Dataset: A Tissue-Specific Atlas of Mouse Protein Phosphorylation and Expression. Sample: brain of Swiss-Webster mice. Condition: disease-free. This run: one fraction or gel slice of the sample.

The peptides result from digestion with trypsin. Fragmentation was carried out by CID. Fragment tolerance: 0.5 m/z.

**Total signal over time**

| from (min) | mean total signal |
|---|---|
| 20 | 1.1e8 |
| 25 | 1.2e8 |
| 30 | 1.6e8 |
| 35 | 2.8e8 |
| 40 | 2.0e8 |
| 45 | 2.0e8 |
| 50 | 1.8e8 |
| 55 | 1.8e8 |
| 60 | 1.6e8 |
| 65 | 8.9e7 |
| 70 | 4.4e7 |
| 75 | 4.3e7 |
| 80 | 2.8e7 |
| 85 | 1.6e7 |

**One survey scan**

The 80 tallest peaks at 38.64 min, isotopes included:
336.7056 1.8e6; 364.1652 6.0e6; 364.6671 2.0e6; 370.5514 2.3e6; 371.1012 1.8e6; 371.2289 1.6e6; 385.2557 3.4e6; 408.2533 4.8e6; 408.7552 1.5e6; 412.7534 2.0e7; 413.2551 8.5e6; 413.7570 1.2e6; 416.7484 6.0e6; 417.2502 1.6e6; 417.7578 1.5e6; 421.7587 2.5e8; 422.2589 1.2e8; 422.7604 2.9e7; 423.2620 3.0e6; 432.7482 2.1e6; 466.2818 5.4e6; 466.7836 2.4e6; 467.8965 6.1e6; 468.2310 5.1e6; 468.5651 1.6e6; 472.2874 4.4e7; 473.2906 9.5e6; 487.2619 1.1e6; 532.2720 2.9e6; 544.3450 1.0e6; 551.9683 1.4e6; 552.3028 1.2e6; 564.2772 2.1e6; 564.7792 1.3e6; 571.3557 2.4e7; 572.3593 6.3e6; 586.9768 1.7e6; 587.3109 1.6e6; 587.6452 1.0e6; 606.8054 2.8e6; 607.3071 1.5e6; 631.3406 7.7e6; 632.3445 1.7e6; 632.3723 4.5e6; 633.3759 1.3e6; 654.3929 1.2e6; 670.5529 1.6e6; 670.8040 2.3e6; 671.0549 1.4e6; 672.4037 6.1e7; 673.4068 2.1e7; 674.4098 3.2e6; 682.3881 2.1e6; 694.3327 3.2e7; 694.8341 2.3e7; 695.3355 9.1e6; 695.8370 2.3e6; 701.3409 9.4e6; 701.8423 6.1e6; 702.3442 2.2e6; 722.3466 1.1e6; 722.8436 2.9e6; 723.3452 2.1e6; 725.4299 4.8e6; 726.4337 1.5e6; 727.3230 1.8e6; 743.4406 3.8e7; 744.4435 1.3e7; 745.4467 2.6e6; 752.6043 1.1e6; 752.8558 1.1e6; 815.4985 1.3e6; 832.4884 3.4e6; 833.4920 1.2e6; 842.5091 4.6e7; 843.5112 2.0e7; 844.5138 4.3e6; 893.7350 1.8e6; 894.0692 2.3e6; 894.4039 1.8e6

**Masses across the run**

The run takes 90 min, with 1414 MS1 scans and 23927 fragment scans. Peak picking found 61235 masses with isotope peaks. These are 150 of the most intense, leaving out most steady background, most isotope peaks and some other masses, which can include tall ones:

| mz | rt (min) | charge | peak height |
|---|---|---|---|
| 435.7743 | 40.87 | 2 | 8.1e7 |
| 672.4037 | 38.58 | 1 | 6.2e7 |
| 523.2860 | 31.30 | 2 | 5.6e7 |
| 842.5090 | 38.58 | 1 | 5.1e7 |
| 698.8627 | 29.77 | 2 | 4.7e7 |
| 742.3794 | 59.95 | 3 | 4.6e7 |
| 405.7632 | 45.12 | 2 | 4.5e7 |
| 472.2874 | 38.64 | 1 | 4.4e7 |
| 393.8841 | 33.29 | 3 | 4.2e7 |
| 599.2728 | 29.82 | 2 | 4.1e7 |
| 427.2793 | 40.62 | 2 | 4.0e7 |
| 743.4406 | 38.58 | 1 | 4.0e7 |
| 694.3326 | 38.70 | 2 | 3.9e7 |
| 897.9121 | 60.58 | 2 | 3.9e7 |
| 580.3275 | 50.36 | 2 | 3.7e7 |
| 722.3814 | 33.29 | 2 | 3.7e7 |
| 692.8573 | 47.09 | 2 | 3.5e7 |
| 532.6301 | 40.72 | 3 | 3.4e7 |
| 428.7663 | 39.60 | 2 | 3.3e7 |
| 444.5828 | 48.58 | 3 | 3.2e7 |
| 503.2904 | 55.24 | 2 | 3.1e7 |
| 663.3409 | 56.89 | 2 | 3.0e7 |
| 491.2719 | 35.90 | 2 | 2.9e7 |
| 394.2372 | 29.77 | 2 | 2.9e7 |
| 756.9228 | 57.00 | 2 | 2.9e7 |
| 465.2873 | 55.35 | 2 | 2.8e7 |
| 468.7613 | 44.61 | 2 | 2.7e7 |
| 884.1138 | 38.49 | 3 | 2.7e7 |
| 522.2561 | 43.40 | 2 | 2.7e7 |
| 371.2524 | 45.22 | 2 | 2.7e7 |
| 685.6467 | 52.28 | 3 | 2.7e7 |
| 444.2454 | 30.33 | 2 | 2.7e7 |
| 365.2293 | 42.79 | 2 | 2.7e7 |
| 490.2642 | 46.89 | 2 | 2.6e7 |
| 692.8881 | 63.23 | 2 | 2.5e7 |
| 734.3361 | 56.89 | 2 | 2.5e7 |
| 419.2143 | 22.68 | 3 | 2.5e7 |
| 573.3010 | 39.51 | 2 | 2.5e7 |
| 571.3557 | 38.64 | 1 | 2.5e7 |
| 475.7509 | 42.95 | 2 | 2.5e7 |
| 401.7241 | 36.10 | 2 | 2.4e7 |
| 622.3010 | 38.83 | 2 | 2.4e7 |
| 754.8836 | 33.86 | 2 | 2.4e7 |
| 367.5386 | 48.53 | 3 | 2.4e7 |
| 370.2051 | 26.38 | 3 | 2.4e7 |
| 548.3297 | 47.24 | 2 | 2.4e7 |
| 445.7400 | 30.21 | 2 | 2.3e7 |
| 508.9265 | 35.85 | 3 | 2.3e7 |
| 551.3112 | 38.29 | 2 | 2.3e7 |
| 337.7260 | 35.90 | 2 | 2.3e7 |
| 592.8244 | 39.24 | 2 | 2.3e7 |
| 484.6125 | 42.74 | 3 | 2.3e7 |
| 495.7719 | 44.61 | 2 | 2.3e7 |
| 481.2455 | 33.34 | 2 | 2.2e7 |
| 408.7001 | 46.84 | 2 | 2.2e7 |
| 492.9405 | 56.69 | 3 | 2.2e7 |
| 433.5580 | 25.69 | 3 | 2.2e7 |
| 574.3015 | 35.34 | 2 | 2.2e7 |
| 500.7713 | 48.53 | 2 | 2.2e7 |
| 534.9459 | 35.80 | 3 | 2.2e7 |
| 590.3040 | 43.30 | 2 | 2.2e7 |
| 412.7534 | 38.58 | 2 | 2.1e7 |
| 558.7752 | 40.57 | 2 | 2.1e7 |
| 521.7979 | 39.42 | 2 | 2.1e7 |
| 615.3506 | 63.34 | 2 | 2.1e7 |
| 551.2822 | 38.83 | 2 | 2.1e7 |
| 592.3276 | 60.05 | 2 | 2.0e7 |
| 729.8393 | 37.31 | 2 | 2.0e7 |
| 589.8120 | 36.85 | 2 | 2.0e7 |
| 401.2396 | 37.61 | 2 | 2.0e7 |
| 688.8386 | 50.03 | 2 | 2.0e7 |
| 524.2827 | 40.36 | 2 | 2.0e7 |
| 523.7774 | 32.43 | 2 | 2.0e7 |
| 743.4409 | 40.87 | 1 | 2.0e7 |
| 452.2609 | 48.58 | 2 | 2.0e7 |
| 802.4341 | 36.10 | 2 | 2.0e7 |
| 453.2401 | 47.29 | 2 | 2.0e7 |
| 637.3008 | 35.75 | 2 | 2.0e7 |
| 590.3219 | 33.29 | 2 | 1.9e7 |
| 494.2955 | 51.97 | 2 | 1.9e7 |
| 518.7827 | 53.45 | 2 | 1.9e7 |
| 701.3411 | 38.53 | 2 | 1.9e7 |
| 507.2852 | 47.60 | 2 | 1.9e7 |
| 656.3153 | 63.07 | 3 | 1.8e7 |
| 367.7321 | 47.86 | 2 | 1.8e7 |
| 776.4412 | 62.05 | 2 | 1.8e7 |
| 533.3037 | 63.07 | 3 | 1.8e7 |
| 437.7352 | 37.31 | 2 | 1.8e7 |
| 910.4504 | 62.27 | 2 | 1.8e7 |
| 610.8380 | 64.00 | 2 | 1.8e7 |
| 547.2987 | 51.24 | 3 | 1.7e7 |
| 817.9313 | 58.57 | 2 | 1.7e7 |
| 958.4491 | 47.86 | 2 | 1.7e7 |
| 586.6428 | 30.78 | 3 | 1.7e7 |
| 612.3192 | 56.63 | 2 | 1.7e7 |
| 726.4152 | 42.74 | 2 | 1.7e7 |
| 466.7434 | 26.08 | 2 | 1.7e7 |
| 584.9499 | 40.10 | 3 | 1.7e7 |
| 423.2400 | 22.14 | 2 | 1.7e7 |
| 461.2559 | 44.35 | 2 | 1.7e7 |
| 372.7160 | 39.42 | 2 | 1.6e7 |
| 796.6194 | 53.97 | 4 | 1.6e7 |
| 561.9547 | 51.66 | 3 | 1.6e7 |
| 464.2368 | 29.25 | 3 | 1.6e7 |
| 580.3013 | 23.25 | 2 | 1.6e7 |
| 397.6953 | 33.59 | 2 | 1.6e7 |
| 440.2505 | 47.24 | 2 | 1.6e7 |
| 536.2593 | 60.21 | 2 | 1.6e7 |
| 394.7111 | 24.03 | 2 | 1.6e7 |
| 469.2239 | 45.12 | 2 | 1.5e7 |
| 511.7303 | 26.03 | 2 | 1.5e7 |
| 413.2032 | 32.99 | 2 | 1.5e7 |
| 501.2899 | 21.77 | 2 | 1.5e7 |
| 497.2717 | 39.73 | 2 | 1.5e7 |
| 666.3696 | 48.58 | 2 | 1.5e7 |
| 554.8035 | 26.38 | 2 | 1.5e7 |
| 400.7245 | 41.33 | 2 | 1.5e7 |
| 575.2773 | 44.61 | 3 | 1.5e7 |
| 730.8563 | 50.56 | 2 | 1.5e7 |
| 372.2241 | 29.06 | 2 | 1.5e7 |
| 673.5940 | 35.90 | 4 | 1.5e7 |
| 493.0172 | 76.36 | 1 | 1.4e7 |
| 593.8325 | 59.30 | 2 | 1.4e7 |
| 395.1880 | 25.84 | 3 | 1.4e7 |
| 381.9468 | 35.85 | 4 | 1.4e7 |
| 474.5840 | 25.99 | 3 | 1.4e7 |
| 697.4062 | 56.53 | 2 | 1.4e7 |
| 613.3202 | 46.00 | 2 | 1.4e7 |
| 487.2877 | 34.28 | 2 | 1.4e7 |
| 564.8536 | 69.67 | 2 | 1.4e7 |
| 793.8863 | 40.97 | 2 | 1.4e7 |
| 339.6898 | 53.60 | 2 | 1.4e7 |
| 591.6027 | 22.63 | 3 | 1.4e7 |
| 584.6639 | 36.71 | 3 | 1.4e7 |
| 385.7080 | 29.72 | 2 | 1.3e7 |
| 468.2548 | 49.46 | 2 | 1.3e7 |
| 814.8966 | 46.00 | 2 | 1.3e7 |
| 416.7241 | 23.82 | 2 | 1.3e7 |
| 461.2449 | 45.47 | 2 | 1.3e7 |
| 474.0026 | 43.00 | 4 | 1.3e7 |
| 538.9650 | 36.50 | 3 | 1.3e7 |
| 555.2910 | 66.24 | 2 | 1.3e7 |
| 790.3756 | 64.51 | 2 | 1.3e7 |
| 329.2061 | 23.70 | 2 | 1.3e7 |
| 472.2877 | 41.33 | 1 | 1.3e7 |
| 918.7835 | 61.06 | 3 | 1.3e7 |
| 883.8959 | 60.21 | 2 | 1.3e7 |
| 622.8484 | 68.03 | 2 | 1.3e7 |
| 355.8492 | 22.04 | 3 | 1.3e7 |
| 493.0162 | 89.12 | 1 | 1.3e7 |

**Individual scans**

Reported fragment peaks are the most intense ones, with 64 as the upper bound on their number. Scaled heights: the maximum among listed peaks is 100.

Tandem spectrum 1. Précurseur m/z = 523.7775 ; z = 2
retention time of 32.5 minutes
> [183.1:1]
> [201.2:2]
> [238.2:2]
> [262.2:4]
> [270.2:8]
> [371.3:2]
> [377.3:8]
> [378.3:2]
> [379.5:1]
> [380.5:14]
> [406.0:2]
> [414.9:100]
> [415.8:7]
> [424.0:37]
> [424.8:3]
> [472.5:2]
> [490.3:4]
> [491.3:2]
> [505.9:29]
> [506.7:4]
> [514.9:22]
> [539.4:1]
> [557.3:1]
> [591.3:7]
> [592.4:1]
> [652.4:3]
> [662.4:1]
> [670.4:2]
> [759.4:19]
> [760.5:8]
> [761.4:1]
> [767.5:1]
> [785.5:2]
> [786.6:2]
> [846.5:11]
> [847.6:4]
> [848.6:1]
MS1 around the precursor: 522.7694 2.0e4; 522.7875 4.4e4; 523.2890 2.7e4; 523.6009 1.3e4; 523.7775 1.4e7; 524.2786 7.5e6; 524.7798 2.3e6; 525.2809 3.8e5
Peak labels: 262.2 y(2) +SR | 377.3 y(3) +N[Deamidated] | 490.3 y(4) +L | 591.3 y(5) +T | 759.4 y(7) +PA | 380.5 y(7)++ | 846.5 y(8) +S | 424.0 y(8)++ | 557.3 b(6) | 670.4 b(7) +L | 785.5 b(8) +N[Deamidated] | 414.9 y(8)-H2O++ | 270.2 b(3)-H2O | 652.4 b(7)-H2O | 514.9 prec-H2O++ | 378.3 y(3) isotope | 491.3 y(4) isotope | 592.4 y(5) isotope | 760.5 y(7) isotope | 847.6 y(8) isotope
Peptide candidates:
* LSSPATLN[Deamidated]SR (very high)
From: Trypsin (P00761, Sus scrofa), a common contaminant

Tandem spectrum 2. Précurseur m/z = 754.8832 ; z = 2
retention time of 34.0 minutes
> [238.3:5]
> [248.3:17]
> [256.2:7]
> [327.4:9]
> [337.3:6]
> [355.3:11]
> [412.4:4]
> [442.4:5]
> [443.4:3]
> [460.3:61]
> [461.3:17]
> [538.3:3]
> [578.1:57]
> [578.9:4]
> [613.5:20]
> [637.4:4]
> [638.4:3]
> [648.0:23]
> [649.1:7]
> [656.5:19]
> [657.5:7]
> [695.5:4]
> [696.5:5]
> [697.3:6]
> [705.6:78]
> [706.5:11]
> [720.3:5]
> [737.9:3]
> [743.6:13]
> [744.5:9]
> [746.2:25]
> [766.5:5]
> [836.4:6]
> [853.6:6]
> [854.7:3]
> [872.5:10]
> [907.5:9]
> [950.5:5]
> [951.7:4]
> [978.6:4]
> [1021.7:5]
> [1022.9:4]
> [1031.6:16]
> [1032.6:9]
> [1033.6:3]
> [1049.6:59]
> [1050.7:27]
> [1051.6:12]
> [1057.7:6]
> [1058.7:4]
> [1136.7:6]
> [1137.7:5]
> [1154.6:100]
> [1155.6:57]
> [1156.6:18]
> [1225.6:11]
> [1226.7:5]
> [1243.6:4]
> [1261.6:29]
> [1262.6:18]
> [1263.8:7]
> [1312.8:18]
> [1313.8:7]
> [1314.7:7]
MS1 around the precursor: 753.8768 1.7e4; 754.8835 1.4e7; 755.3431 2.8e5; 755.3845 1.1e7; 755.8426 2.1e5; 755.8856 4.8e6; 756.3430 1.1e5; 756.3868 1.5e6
Peak labels: 248.3 y(2) +TK | 460.3 y(4) +PD | 656.5 y(6) +PV | 743.6 y(7) +S | 872.5 y(8) +E | 1057.7 y(10) +GQ | 1154.6 y(11) +P | 578.1 y(11)++ | 1225.6 y(12) +A | 613.5 y(12)++ | 1312.8 y(13) +S | 705.6 y(14)++ +P | 355.3 b(4) | 637.4 b(7) +PGQ | 766.5 b(8) +E | 853.6 b(9) +S | 950.5 b(10) +P | 1049.6 b(11) +V | 1261.6 b(13) +PD | 442.4 y(4)-H2O | 1136.7 y(11)-H2O | 648.0 y(13)-H2O++ | 337.3 b(4)-H2O | 836.4 b(9)-NH3 | 1031.6 b(11)-H2O | 1243.6 b(13)-H2O | 256.2 a(3) | 327.4 a(4) | 1021.7 a(11) | 746.2 prec-H2O++ | 461.3 y(4) isotope | 657.5 y(6) isotope | 854.7 b(9) isotope | 951.7 b(10) isotope | 1050.7 b(11) isotope | 1058.7 y(10) isotope | 1155.6 y(11) isotope | 1226.7 y(12) isotope | 1262.6 b(13) isotope | 1313.8 y(13) isotope
Peptide candidates:
* VPSAPGQESPVPDTK (very high)
From: Microtubule-associated protein 1A (Map1a, Q9QYR6)

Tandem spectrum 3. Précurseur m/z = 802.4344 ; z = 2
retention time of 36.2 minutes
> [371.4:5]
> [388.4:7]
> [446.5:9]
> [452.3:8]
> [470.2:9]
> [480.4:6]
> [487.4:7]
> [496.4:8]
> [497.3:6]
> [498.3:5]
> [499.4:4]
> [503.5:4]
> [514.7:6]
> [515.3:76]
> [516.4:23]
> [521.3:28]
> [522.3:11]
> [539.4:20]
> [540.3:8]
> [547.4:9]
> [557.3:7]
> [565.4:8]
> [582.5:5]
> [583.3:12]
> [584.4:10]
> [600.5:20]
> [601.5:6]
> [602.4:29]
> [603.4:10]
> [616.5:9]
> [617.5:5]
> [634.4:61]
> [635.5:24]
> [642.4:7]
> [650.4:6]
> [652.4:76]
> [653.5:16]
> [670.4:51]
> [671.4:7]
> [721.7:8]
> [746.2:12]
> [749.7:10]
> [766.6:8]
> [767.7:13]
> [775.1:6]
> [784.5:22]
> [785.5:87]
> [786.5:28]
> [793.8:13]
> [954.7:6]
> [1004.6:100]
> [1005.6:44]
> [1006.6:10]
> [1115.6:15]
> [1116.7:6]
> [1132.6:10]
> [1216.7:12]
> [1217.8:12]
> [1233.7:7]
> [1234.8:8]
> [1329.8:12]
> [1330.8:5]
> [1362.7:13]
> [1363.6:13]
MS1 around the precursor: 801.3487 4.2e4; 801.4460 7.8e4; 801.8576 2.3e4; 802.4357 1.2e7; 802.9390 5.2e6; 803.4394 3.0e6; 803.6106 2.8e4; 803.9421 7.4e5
Peak labels: 388.4 y(3) +IQK | 487.4 y(4) +V | 650.4 y(5) +Y | 1004.6 y(9) | 1132.6 y(10) +Q | 1233.7 y(11) +T | 1362.7 y(12) +E | 746.2 y(13)++ +K | 600.5 b(5) | 954.7 b(9) | 1216.7 b(11) +YV | 1329.8 b(12) +I | 1115.6 y(10)-NH3 | 582.5 b(5)-H2O | 583.3 b(5)-NH3 | 601.5 b(5) isotope | 1005.6 y(9) isotope | 1116.7 y(10)-NH3 isotope | 1330.8 b(12) isotope | 1363.6 y(12) isotope
Peptide candidates:
* LKETQPGEAYVIQK (very high)
From: Microtubule-associated protein 1B (Map1b, P14873)

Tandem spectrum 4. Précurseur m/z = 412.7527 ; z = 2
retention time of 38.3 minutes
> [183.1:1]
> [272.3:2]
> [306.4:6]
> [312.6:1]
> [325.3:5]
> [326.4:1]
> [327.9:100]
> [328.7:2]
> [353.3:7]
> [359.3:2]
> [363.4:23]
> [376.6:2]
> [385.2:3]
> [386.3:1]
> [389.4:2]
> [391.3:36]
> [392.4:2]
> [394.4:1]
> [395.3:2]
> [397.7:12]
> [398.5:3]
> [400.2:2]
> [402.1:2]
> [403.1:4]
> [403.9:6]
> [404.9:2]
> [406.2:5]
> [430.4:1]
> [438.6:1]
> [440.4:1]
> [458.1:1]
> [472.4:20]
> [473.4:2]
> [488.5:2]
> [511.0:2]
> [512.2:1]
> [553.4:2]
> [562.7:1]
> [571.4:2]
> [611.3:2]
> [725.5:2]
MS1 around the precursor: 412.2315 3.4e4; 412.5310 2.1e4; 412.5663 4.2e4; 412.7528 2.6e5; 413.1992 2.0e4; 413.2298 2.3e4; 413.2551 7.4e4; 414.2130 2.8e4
Peak labels: 385.2 y(3) +LPR | 403.9 prec-H2O++ | 386.3 y(3) isotope
Peptide candidates:
* TVAPALPR (high)
From: Endoplasmic reticulum junction formation protein lunapark (Lnpk, Q7TQ95)

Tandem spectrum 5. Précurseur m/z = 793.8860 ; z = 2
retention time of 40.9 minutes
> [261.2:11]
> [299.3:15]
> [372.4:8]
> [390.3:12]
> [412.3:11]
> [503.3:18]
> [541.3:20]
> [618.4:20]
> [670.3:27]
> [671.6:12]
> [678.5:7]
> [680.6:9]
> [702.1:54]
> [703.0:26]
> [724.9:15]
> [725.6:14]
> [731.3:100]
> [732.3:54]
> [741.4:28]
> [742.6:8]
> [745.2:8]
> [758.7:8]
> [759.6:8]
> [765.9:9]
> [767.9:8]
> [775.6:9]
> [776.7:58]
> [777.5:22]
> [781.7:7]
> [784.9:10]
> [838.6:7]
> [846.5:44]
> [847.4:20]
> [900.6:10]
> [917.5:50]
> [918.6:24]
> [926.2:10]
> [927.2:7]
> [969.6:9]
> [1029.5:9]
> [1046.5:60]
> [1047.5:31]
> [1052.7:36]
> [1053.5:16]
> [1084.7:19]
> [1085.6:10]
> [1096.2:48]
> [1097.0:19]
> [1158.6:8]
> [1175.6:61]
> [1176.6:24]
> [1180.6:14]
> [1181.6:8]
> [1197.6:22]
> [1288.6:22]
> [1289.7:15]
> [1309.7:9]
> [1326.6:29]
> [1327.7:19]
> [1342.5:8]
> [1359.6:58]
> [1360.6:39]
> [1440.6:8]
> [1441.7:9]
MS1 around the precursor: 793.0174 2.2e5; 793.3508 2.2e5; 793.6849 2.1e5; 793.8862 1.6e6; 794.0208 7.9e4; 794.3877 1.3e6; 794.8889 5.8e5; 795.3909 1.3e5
Peak labels: 261.2 y(2) +NK | 390.3 y(3) +E | 503.3 y(4) +L | 618.4 y(5) +D | 846.5 y(7) +NN | 917.5 y(8) +A | 1046.5 y(9) +E | 1175.6 y(10) +E | 1288.6 y(11) +L | 1359.6 y(12) +A | 680.6 y(12)++ | 299.3 b(3) +VQA | 412.3 b(4) +L | 541.3 b(5) +E | 670.3 b(6) +E | 741.4 b(7) +A | 969.6 b(9) +NN | 1197.6 b(11) +DL | 1326.6 b(12) +E | 1440.6 b(13) +N | 372.4 y(3)-H2O | 1158.6 y(10)-NH3 | 838.6 b(8)-NH3 | 1180.6 b(11)-NH3 | 1309.7 b(12)-NH3 | 784.9 prec-H2O++ | 742.6 b(7) isotope | 847.4 y(7) isotope | 918.6 y(8) isotope | 1047.5 y(9) isotope | 1176.6 y(10) isotope | 1181.6 b(11)-NH3 isotope | 1289.7 y(11) isotope | 1327.7 b(12) isotope | 1360.6 y(12) isotope | 1441.7 b(13) isotope
Peptide candidates:
* VQALEEANNDLENK (very high)
From: Keratin, type I cytoskeletal 9 (KRT9, P35527, Homo sapiens) (or a close relative), a common contaminant

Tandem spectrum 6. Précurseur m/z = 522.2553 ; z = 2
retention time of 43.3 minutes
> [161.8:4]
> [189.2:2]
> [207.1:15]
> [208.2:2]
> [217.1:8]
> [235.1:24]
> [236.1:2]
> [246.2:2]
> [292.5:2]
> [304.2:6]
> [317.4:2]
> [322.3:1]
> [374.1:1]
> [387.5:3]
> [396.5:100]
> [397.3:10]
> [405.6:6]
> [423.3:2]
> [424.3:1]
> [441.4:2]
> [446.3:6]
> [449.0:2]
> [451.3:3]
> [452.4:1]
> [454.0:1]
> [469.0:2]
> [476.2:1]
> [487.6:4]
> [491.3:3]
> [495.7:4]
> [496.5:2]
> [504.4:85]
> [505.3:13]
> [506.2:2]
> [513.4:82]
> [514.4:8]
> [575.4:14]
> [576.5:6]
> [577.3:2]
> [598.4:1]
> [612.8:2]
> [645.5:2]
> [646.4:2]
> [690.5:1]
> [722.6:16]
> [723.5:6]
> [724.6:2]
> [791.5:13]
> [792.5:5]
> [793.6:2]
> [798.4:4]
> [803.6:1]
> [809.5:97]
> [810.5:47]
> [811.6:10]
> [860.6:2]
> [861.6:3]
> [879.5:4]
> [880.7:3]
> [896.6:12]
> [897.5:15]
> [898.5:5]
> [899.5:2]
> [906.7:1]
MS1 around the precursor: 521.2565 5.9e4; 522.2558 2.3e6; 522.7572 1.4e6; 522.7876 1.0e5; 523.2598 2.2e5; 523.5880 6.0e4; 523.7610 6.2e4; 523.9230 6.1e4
Peak labels: 246.2 y(2) +VK | 446.3 y(4) +EA | 575.4 y(5) +E | 722.6 y(6) +F | 809.5 y(7) +S | 896.6 y(8) +S | 235.1 b(2) +FS | 798.4 b(7) | 897.5 b(8) +V | 791.5 y(7)-H2O | 396.5 y(7)-H2O++ | 217.1 b(2)-H2O | 304.2 b(3)-H2O | 451.3 b(4)-H2O | 207.1 a(2) | 513.4 prec-H2O++ | 576.5 y(5) isotope | 723.5 y(6) isotope | 810.5 y(7) isotope | 898.5 b(8) isotope
Peptide candidates:
* FSSFEEAVK (very high)
From: Receptor-type tyrosine-protein phosphatase zeta (Ptprz1, B9EKR1)

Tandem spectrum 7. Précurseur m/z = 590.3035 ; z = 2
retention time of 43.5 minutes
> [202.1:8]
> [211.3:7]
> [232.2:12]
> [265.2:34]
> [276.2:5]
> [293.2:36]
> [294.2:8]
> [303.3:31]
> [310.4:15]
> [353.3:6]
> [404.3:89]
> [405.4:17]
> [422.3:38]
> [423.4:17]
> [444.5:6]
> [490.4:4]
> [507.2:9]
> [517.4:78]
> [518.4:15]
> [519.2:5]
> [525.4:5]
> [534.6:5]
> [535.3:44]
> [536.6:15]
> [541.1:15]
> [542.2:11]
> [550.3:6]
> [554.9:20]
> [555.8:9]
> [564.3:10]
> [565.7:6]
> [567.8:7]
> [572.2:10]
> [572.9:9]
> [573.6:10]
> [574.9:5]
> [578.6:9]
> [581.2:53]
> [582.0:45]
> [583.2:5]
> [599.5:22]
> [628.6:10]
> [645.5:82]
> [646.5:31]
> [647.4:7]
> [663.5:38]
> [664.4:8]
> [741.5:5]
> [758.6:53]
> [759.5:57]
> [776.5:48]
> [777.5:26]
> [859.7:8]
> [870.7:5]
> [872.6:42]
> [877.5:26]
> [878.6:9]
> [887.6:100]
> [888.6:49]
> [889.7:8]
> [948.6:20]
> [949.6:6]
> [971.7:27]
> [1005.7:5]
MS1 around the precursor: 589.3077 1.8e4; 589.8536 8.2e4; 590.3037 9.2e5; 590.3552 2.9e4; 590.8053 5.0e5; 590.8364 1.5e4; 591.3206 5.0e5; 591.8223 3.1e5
Peak labels: 232.2 y(2) +GR | 303.3 y(3) +A | 404.3 y(4) +T | 517.4 y(5) +I | 645.5 y(6) +Q | 758.6 y(7) +L | 887.6 y(8) +E | 444.5 y(8)++ | 293.2 b(2) +YE | 422.3 b(3) +E | 535.3 b(4) +L | 663.5 b(5) +Q | 776.5 b(6) +I | 877.5 b(7) +T | 948.6 b(8) +A | 1005.7 b(9) +G | 741.5 y(7)-NH3 | 276.2 b(2)-NH3 | 759.5 b(6)-NH3 | 265.2 a(2) | 581.2 prec-H2O++ | 405.4 y(4) isotope | 518.4 y(5) isotope | 646.5 y(6) isotope | 664.4 b(5) isotope | 777.5 b(6) isotope | 878.6 b(7) isotope | 888.6 y(8) isotope | 949.6 b(8) isotope
Peptide candidates:
* YEELQITAGR (very high)
From: Keratin, type II cytoskeletal 1 (KRT1, P04264, Homo sapiens) (or a close relative), a common contaminant

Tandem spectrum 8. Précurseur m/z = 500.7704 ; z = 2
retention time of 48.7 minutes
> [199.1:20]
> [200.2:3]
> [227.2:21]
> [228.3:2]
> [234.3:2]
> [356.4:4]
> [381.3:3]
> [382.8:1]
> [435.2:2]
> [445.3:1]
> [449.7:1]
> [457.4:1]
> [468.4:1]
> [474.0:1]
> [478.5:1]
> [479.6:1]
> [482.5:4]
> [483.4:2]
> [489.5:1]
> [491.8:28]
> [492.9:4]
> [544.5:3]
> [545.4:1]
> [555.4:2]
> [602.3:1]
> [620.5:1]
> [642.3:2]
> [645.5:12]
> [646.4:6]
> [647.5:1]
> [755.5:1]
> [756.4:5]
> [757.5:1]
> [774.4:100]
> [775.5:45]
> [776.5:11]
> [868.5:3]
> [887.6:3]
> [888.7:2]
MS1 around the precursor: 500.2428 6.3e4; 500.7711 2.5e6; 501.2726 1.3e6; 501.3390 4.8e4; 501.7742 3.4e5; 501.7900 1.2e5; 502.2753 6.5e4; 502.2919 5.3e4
Peak labels: 234.3 y(2) +SK | 381.3 y(3) +F | 544.5 y(4) +Y | 645.5 y(5) +T | 774.4 y(6) +E | 887.6 y(7) +I | 227.2 b(2) +LI | 356.4 b(3) +E | 457.4 b(4) +T | 620.5 b(5) +Y | 756.4 y(6)-H2O | 199.1 a(2) | 491.8 prec-H2O++ | 545.4 y(4) isotope | 646.4 y(5) isotope | 775.5 y(6) isotope | 888.7 y(7) isotope
Peptide candidates:
* LIETYFSK (very high)
From: Myelin proteolipid protein (Plp1, P60202)

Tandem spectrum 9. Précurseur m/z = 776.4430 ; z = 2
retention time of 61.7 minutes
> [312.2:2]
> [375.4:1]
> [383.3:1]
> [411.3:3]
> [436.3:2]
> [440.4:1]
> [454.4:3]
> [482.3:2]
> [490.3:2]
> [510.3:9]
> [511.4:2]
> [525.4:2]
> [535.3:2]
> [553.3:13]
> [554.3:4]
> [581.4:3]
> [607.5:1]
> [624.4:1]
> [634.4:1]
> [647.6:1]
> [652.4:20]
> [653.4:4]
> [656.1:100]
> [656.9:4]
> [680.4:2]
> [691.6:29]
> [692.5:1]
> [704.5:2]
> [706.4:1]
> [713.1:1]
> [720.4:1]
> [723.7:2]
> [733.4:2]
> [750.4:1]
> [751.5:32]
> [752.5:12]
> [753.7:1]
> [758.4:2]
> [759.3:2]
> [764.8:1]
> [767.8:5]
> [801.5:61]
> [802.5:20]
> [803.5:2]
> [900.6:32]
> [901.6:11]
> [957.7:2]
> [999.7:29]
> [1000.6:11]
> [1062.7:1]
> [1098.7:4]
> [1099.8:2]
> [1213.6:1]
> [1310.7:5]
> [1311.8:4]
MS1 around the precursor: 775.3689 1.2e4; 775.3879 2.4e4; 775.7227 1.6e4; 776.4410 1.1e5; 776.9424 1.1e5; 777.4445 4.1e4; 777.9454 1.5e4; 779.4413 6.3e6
Peak labels: 490.3 y(4) | 704.5 y(6) +TL | 801.5 y(7) +P | 900.6 y(8) +V | 999.7 y(9) +V | 1098.7 y(10) +V | 1310.7 y(12) +PD | 656.1 y(12)++ | 691.6 y(13)++ +A | 454.4 b(5) | 553.3 b(6) +V | 652.4 b(7) +V | 751.5 b(8) +V | 535.3 b(6)-H2O | 525.4 a(6) | 554.3 b(6) isotope | 653.4 b(7) isotope | 752.5 b(8) isotope | 802.5 y(7) isotope | 901.6 y(8) isotope | 1000.6 y(9) isotope | 1099.8 y(10) isotope | 1311.8 y(12) isotope
Peptide candidates:
* VAAPDVVVPTLDTVR (very high)
From: Cytoplasmic dynein 1 heavy chain 1 (Dync1h1, Q9JHU4)

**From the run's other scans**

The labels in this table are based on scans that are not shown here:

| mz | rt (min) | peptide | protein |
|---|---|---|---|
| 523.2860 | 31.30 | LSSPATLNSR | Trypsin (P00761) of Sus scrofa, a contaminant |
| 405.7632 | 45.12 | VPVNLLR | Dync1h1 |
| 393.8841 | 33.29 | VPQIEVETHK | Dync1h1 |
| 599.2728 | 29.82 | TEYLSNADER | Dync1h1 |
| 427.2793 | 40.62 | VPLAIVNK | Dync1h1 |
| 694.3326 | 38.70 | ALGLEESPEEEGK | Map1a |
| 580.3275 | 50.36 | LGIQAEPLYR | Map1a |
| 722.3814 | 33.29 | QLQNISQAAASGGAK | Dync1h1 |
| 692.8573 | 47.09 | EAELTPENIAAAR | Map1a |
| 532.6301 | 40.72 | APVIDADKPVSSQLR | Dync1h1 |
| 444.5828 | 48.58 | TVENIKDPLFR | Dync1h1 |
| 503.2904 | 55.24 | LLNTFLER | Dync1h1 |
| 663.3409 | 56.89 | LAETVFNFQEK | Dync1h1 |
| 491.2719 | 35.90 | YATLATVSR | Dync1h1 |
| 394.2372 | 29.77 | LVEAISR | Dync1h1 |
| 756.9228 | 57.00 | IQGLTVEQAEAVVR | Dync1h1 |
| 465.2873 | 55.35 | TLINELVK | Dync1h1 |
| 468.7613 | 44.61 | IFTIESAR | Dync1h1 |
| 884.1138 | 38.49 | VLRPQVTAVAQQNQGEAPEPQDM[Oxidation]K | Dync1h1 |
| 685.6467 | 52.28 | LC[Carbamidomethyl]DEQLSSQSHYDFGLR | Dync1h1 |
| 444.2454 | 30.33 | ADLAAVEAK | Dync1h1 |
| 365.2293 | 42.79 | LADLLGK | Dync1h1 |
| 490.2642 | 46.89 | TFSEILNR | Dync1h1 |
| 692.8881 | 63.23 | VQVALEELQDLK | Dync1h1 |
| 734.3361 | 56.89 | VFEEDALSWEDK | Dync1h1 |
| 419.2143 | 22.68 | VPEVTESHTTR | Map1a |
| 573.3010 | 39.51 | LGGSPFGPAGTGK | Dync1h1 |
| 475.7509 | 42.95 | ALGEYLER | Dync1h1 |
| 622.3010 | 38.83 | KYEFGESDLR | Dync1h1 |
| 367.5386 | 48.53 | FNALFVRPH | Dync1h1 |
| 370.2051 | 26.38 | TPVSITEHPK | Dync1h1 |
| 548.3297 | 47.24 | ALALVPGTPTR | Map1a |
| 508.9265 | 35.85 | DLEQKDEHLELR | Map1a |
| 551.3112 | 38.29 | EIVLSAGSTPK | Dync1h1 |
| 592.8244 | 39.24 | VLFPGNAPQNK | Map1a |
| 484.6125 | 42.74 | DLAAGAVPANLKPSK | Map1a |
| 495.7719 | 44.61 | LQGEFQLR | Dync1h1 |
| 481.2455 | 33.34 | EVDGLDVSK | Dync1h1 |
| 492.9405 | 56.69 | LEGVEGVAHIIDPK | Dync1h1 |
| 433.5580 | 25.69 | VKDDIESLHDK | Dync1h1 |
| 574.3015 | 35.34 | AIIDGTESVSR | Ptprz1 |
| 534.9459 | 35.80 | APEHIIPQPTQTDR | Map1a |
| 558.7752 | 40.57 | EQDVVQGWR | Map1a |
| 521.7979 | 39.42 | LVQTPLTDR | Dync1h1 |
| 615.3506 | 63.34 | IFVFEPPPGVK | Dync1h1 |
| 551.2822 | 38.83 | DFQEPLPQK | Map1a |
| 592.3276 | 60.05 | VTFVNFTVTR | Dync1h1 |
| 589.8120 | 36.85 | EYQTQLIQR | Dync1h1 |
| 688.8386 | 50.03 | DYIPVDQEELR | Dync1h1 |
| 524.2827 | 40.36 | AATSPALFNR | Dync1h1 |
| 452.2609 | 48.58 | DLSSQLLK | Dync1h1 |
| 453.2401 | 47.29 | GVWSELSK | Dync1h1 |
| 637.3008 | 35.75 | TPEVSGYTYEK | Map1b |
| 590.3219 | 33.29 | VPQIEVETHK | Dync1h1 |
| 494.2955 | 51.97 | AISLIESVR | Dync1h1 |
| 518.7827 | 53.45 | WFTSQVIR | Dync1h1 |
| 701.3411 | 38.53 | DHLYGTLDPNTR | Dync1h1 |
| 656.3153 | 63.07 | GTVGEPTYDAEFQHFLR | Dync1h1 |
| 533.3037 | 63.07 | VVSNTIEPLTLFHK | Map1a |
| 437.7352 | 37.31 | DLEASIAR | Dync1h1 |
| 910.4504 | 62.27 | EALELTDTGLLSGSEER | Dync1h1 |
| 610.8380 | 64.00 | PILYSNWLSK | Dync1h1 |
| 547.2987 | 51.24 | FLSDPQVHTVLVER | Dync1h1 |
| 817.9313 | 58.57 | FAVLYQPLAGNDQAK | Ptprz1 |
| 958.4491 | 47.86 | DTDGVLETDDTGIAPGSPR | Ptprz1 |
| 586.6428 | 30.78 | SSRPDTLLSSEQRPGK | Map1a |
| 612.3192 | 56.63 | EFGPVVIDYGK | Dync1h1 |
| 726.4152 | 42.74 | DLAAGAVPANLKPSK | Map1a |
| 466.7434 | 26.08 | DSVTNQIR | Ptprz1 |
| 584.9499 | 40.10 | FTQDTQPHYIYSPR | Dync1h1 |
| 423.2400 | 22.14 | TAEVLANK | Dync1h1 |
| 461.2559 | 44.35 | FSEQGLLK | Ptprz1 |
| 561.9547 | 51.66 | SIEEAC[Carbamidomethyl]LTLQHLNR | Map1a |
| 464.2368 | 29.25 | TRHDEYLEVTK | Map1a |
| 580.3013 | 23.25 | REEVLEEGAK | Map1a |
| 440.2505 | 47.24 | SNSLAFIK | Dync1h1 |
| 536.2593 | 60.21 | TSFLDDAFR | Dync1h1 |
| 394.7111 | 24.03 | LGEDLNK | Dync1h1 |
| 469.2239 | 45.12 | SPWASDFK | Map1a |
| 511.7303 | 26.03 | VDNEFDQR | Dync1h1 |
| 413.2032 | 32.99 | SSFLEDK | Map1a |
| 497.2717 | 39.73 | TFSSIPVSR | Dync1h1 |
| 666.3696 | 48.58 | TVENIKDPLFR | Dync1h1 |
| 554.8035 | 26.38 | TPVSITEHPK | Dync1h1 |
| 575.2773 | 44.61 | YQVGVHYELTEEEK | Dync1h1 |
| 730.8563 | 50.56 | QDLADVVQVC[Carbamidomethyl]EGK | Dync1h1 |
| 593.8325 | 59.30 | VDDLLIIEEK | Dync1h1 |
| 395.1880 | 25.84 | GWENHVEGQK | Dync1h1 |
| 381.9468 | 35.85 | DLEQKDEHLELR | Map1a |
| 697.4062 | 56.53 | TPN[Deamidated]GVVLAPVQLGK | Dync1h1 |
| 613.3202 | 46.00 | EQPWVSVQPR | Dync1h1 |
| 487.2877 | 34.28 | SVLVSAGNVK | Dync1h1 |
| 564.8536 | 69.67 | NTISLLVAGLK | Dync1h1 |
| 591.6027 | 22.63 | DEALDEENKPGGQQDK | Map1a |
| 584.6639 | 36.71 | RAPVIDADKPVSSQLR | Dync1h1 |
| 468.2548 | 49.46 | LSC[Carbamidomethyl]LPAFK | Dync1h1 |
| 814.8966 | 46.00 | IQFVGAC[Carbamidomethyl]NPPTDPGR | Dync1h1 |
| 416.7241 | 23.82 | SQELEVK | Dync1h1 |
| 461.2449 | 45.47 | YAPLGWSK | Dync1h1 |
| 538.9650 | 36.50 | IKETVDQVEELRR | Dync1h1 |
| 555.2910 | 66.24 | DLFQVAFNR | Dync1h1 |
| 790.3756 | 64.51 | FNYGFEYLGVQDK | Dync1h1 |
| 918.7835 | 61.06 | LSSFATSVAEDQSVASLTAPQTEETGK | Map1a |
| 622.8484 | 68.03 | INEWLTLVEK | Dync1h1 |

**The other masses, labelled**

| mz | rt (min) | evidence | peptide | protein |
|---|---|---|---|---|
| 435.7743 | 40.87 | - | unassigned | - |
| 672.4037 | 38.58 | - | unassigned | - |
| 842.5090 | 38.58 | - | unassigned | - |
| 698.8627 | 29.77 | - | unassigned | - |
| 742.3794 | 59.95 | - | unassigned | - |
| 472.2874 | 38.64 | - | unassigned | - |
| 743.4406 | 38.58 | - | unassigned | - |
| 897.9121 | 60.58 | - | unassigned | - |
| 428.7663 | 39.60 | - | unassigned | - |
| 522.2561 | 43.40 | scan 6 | FSSFEEAVK | Ptprz1 |
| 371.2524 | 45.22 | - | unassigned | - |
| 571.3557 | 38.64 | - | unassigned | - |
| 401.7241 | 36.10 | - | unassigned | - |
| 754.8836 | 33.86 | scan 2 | VPSAPGQESPVPDTK | Map1a |
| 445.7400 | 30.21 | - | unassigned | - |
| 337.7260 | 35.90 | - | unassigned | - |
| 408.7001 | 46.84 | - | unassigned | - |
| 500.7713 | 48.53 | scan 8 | LIETYFSK | Plp1 |
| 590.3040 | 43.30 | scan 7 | YEELQITAGR | KRT1 of Homo sapiens (or a close relative), a contaminant |
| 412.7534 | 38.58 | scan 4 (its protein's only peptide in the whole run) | TVAPALPR | Lnpk (rests on one peptide) |
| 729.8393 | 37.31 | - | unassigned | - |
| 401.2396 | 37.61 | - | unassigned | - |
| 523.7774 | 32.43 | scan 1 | LSSPATLN[Deamidated]SR | Trypsin (P00761) of Sus scrofa, a contaminant |
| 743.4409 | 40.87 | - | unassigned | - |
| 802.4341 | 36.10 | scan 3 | LKETQPGEAYVIQK | Map1b |
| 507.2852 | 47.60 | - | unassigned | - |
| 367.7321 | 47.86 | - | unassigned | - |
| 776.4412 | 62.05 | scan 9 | VAAPDVVVPTLDTVR | Dync1h1 |
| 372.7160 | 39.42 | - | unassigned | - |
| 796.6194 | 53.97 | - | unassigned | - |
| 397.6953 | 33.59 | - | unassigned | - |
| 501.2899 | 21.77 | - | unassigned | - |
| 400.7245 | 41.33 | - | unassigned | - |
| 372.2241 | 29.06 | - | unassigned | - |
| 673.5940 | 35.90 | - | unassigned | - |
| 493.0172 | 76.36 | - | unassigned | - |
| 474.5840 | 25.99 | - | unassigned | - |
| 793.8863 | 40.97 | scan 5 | VQALEEANNDLENK | KRT9 of Homo sapiens (or a close relative), a contaminant |
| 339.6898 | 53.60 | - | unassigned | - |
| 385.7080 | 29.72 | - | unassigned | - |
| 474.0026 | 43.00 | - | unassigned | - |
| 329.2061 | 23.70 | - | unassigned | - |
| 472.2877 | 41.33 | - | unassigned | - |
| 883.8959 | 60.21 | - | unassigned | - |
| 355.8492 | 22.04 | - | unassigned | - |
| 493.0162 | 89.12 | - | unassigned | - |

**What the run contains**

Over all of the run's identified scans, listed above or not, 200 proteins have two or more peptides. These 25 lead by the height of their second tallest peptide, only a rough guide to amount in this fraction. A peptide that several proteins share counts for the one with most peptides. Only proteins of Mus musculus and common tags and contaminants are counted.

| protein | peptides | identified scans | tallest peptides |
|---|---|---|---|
| Trypsin (P00761, Sus scrofa), a common contaminant | 21 | 59 | 2.5e8 5.9e7 5.6e7 |
| Cytoplasmic dynein 1 heavy chain 1 (Dync1h1, Q9JHU4) | 357 | 1210 | 4.5e7 4.2e7 4.1e7 |
| Microtubule-associated protein 1A (Map1a, Q9QYR6) | 140 | 526 | 3.9e7 3.7e7 3.5e7 |
| Receptor-type tyrosine-protein phosphatase zeta (Ptprz1, B9EKR1) | 30 | 100 | 2.7e7 2.2e7 1.7e7 |
| Keratin, type II cytoskeletal 1 (KRT1, P04264, Homo sapiens), a common contaminant | 37 | 98 | 4.0e7 2.2e7 1.5e7 |
| Microtubule-associated protein 1B (Map1b, P14873) | 114 | 340 | 2.0e7 2.0e7 1.2e7 |
| Keratin, type I cytoskeletal 9 (KRT9, P35527, Homo sapiens), a common contaminant | 37 | 74 | 1.5e7 1.4e7 1.2e7 |
| Keratin, type I cytoskeletal 10 (KRT10, P13645, Homo sapiens), a common contaminant | 27 | 43 | 1.9e7 1.1e7 7.9e6 |
| Myelin proteolipid protein (Plp1, P60202) | 7 | 15 | 2.2e7 9.8e6 9.5e6 |
| Prolow-density lipoprotein receptor-related protein 1 (Lrp1, Q91ZX7) | 111 | 233 | 7.3e6 7.2e6 6.7e6 |
| DmX-like protein 2 (Dmxl2, Q8BPN8) | 109 | 190 | 5.9e6 4.7e6 3.6e6 |
| Keratin, type II cytoskeletal 2 epidermal (KRT2, P35908, Homo sapiens), a common contaminant | 25 | 36 | 7.3e6 4.4e6 4.4e6 |
| E3 ubiquitin-protein ligase HUWE1 (Huwe1, Q7TMY8) | 131 | 235 | 5.3e6 4.3e6 4.1e6 |
| E3 ubiquitin-protein ligase UBR4 (Ubr4, A2AN08) | 153 | 220 | 4.4e6 4.0e6 3.8e6 |
| Ryanodine receptor 2 (Ryr2, E9Q401) | 165 | 272 | 4.4e6 3.6e6 3.6e6 |
| Intermembrane lipid transfer protein VPS13C (Vps13c, Q8BX70) | 112 | 159 | 3.6e6 3.5e6 3.2e6 |
| Microtubule-actin cross-linking factor 1, isoforms 1/2/3/4 (Macf1, Q9QXZ0) | 198 | 283 | 4.2e6 3.3e6 3.0e6 |
| AHNAK nucleoprotein (Ahnak, E9Q616) | 80 | 100 | 5.7e6 3.1e6 3.0e6 |
| Ankyrin-2 (Ank2, Q8C8R3) | 105 | 160 | 4.0e6 2.8e6 2.7e6 |
| Neurobeachin (Nbea, Q9EPN1) | 71 | 118 | 3.7e6 2.6e6 2.0e6 |
| AHNAK nucleoprotein 2 (Ahnak2, A0A7N9VR94) | 8 | 16 | 6.5e6 2.4e6 2.0e6 |
| HECT domain E3 ubiquitin protein ligase 4 (Hectd4, E9Q2E4) | 112 | 169 | 2.2e6 2.2e6 2.1e6 |
| Dual E2 ubiquitin-conjugating enzyme/E3 ubiquitin-protein ligase BIRC6 (Birc6, O88738) | 91 | 125 | 2.5e6 1.9e6 1.7e6 |
| WD repeat and FYVE domain-containing protein 3 (Wdfy3, Q6VNB8) | 71 | 101 | 2.1e6 1.9e6 1.7e6 |
| Tenascin-R (Tnr, Q8BYI9) | 23 | 42 | 2.0e6 1.9e6 1.7e6 |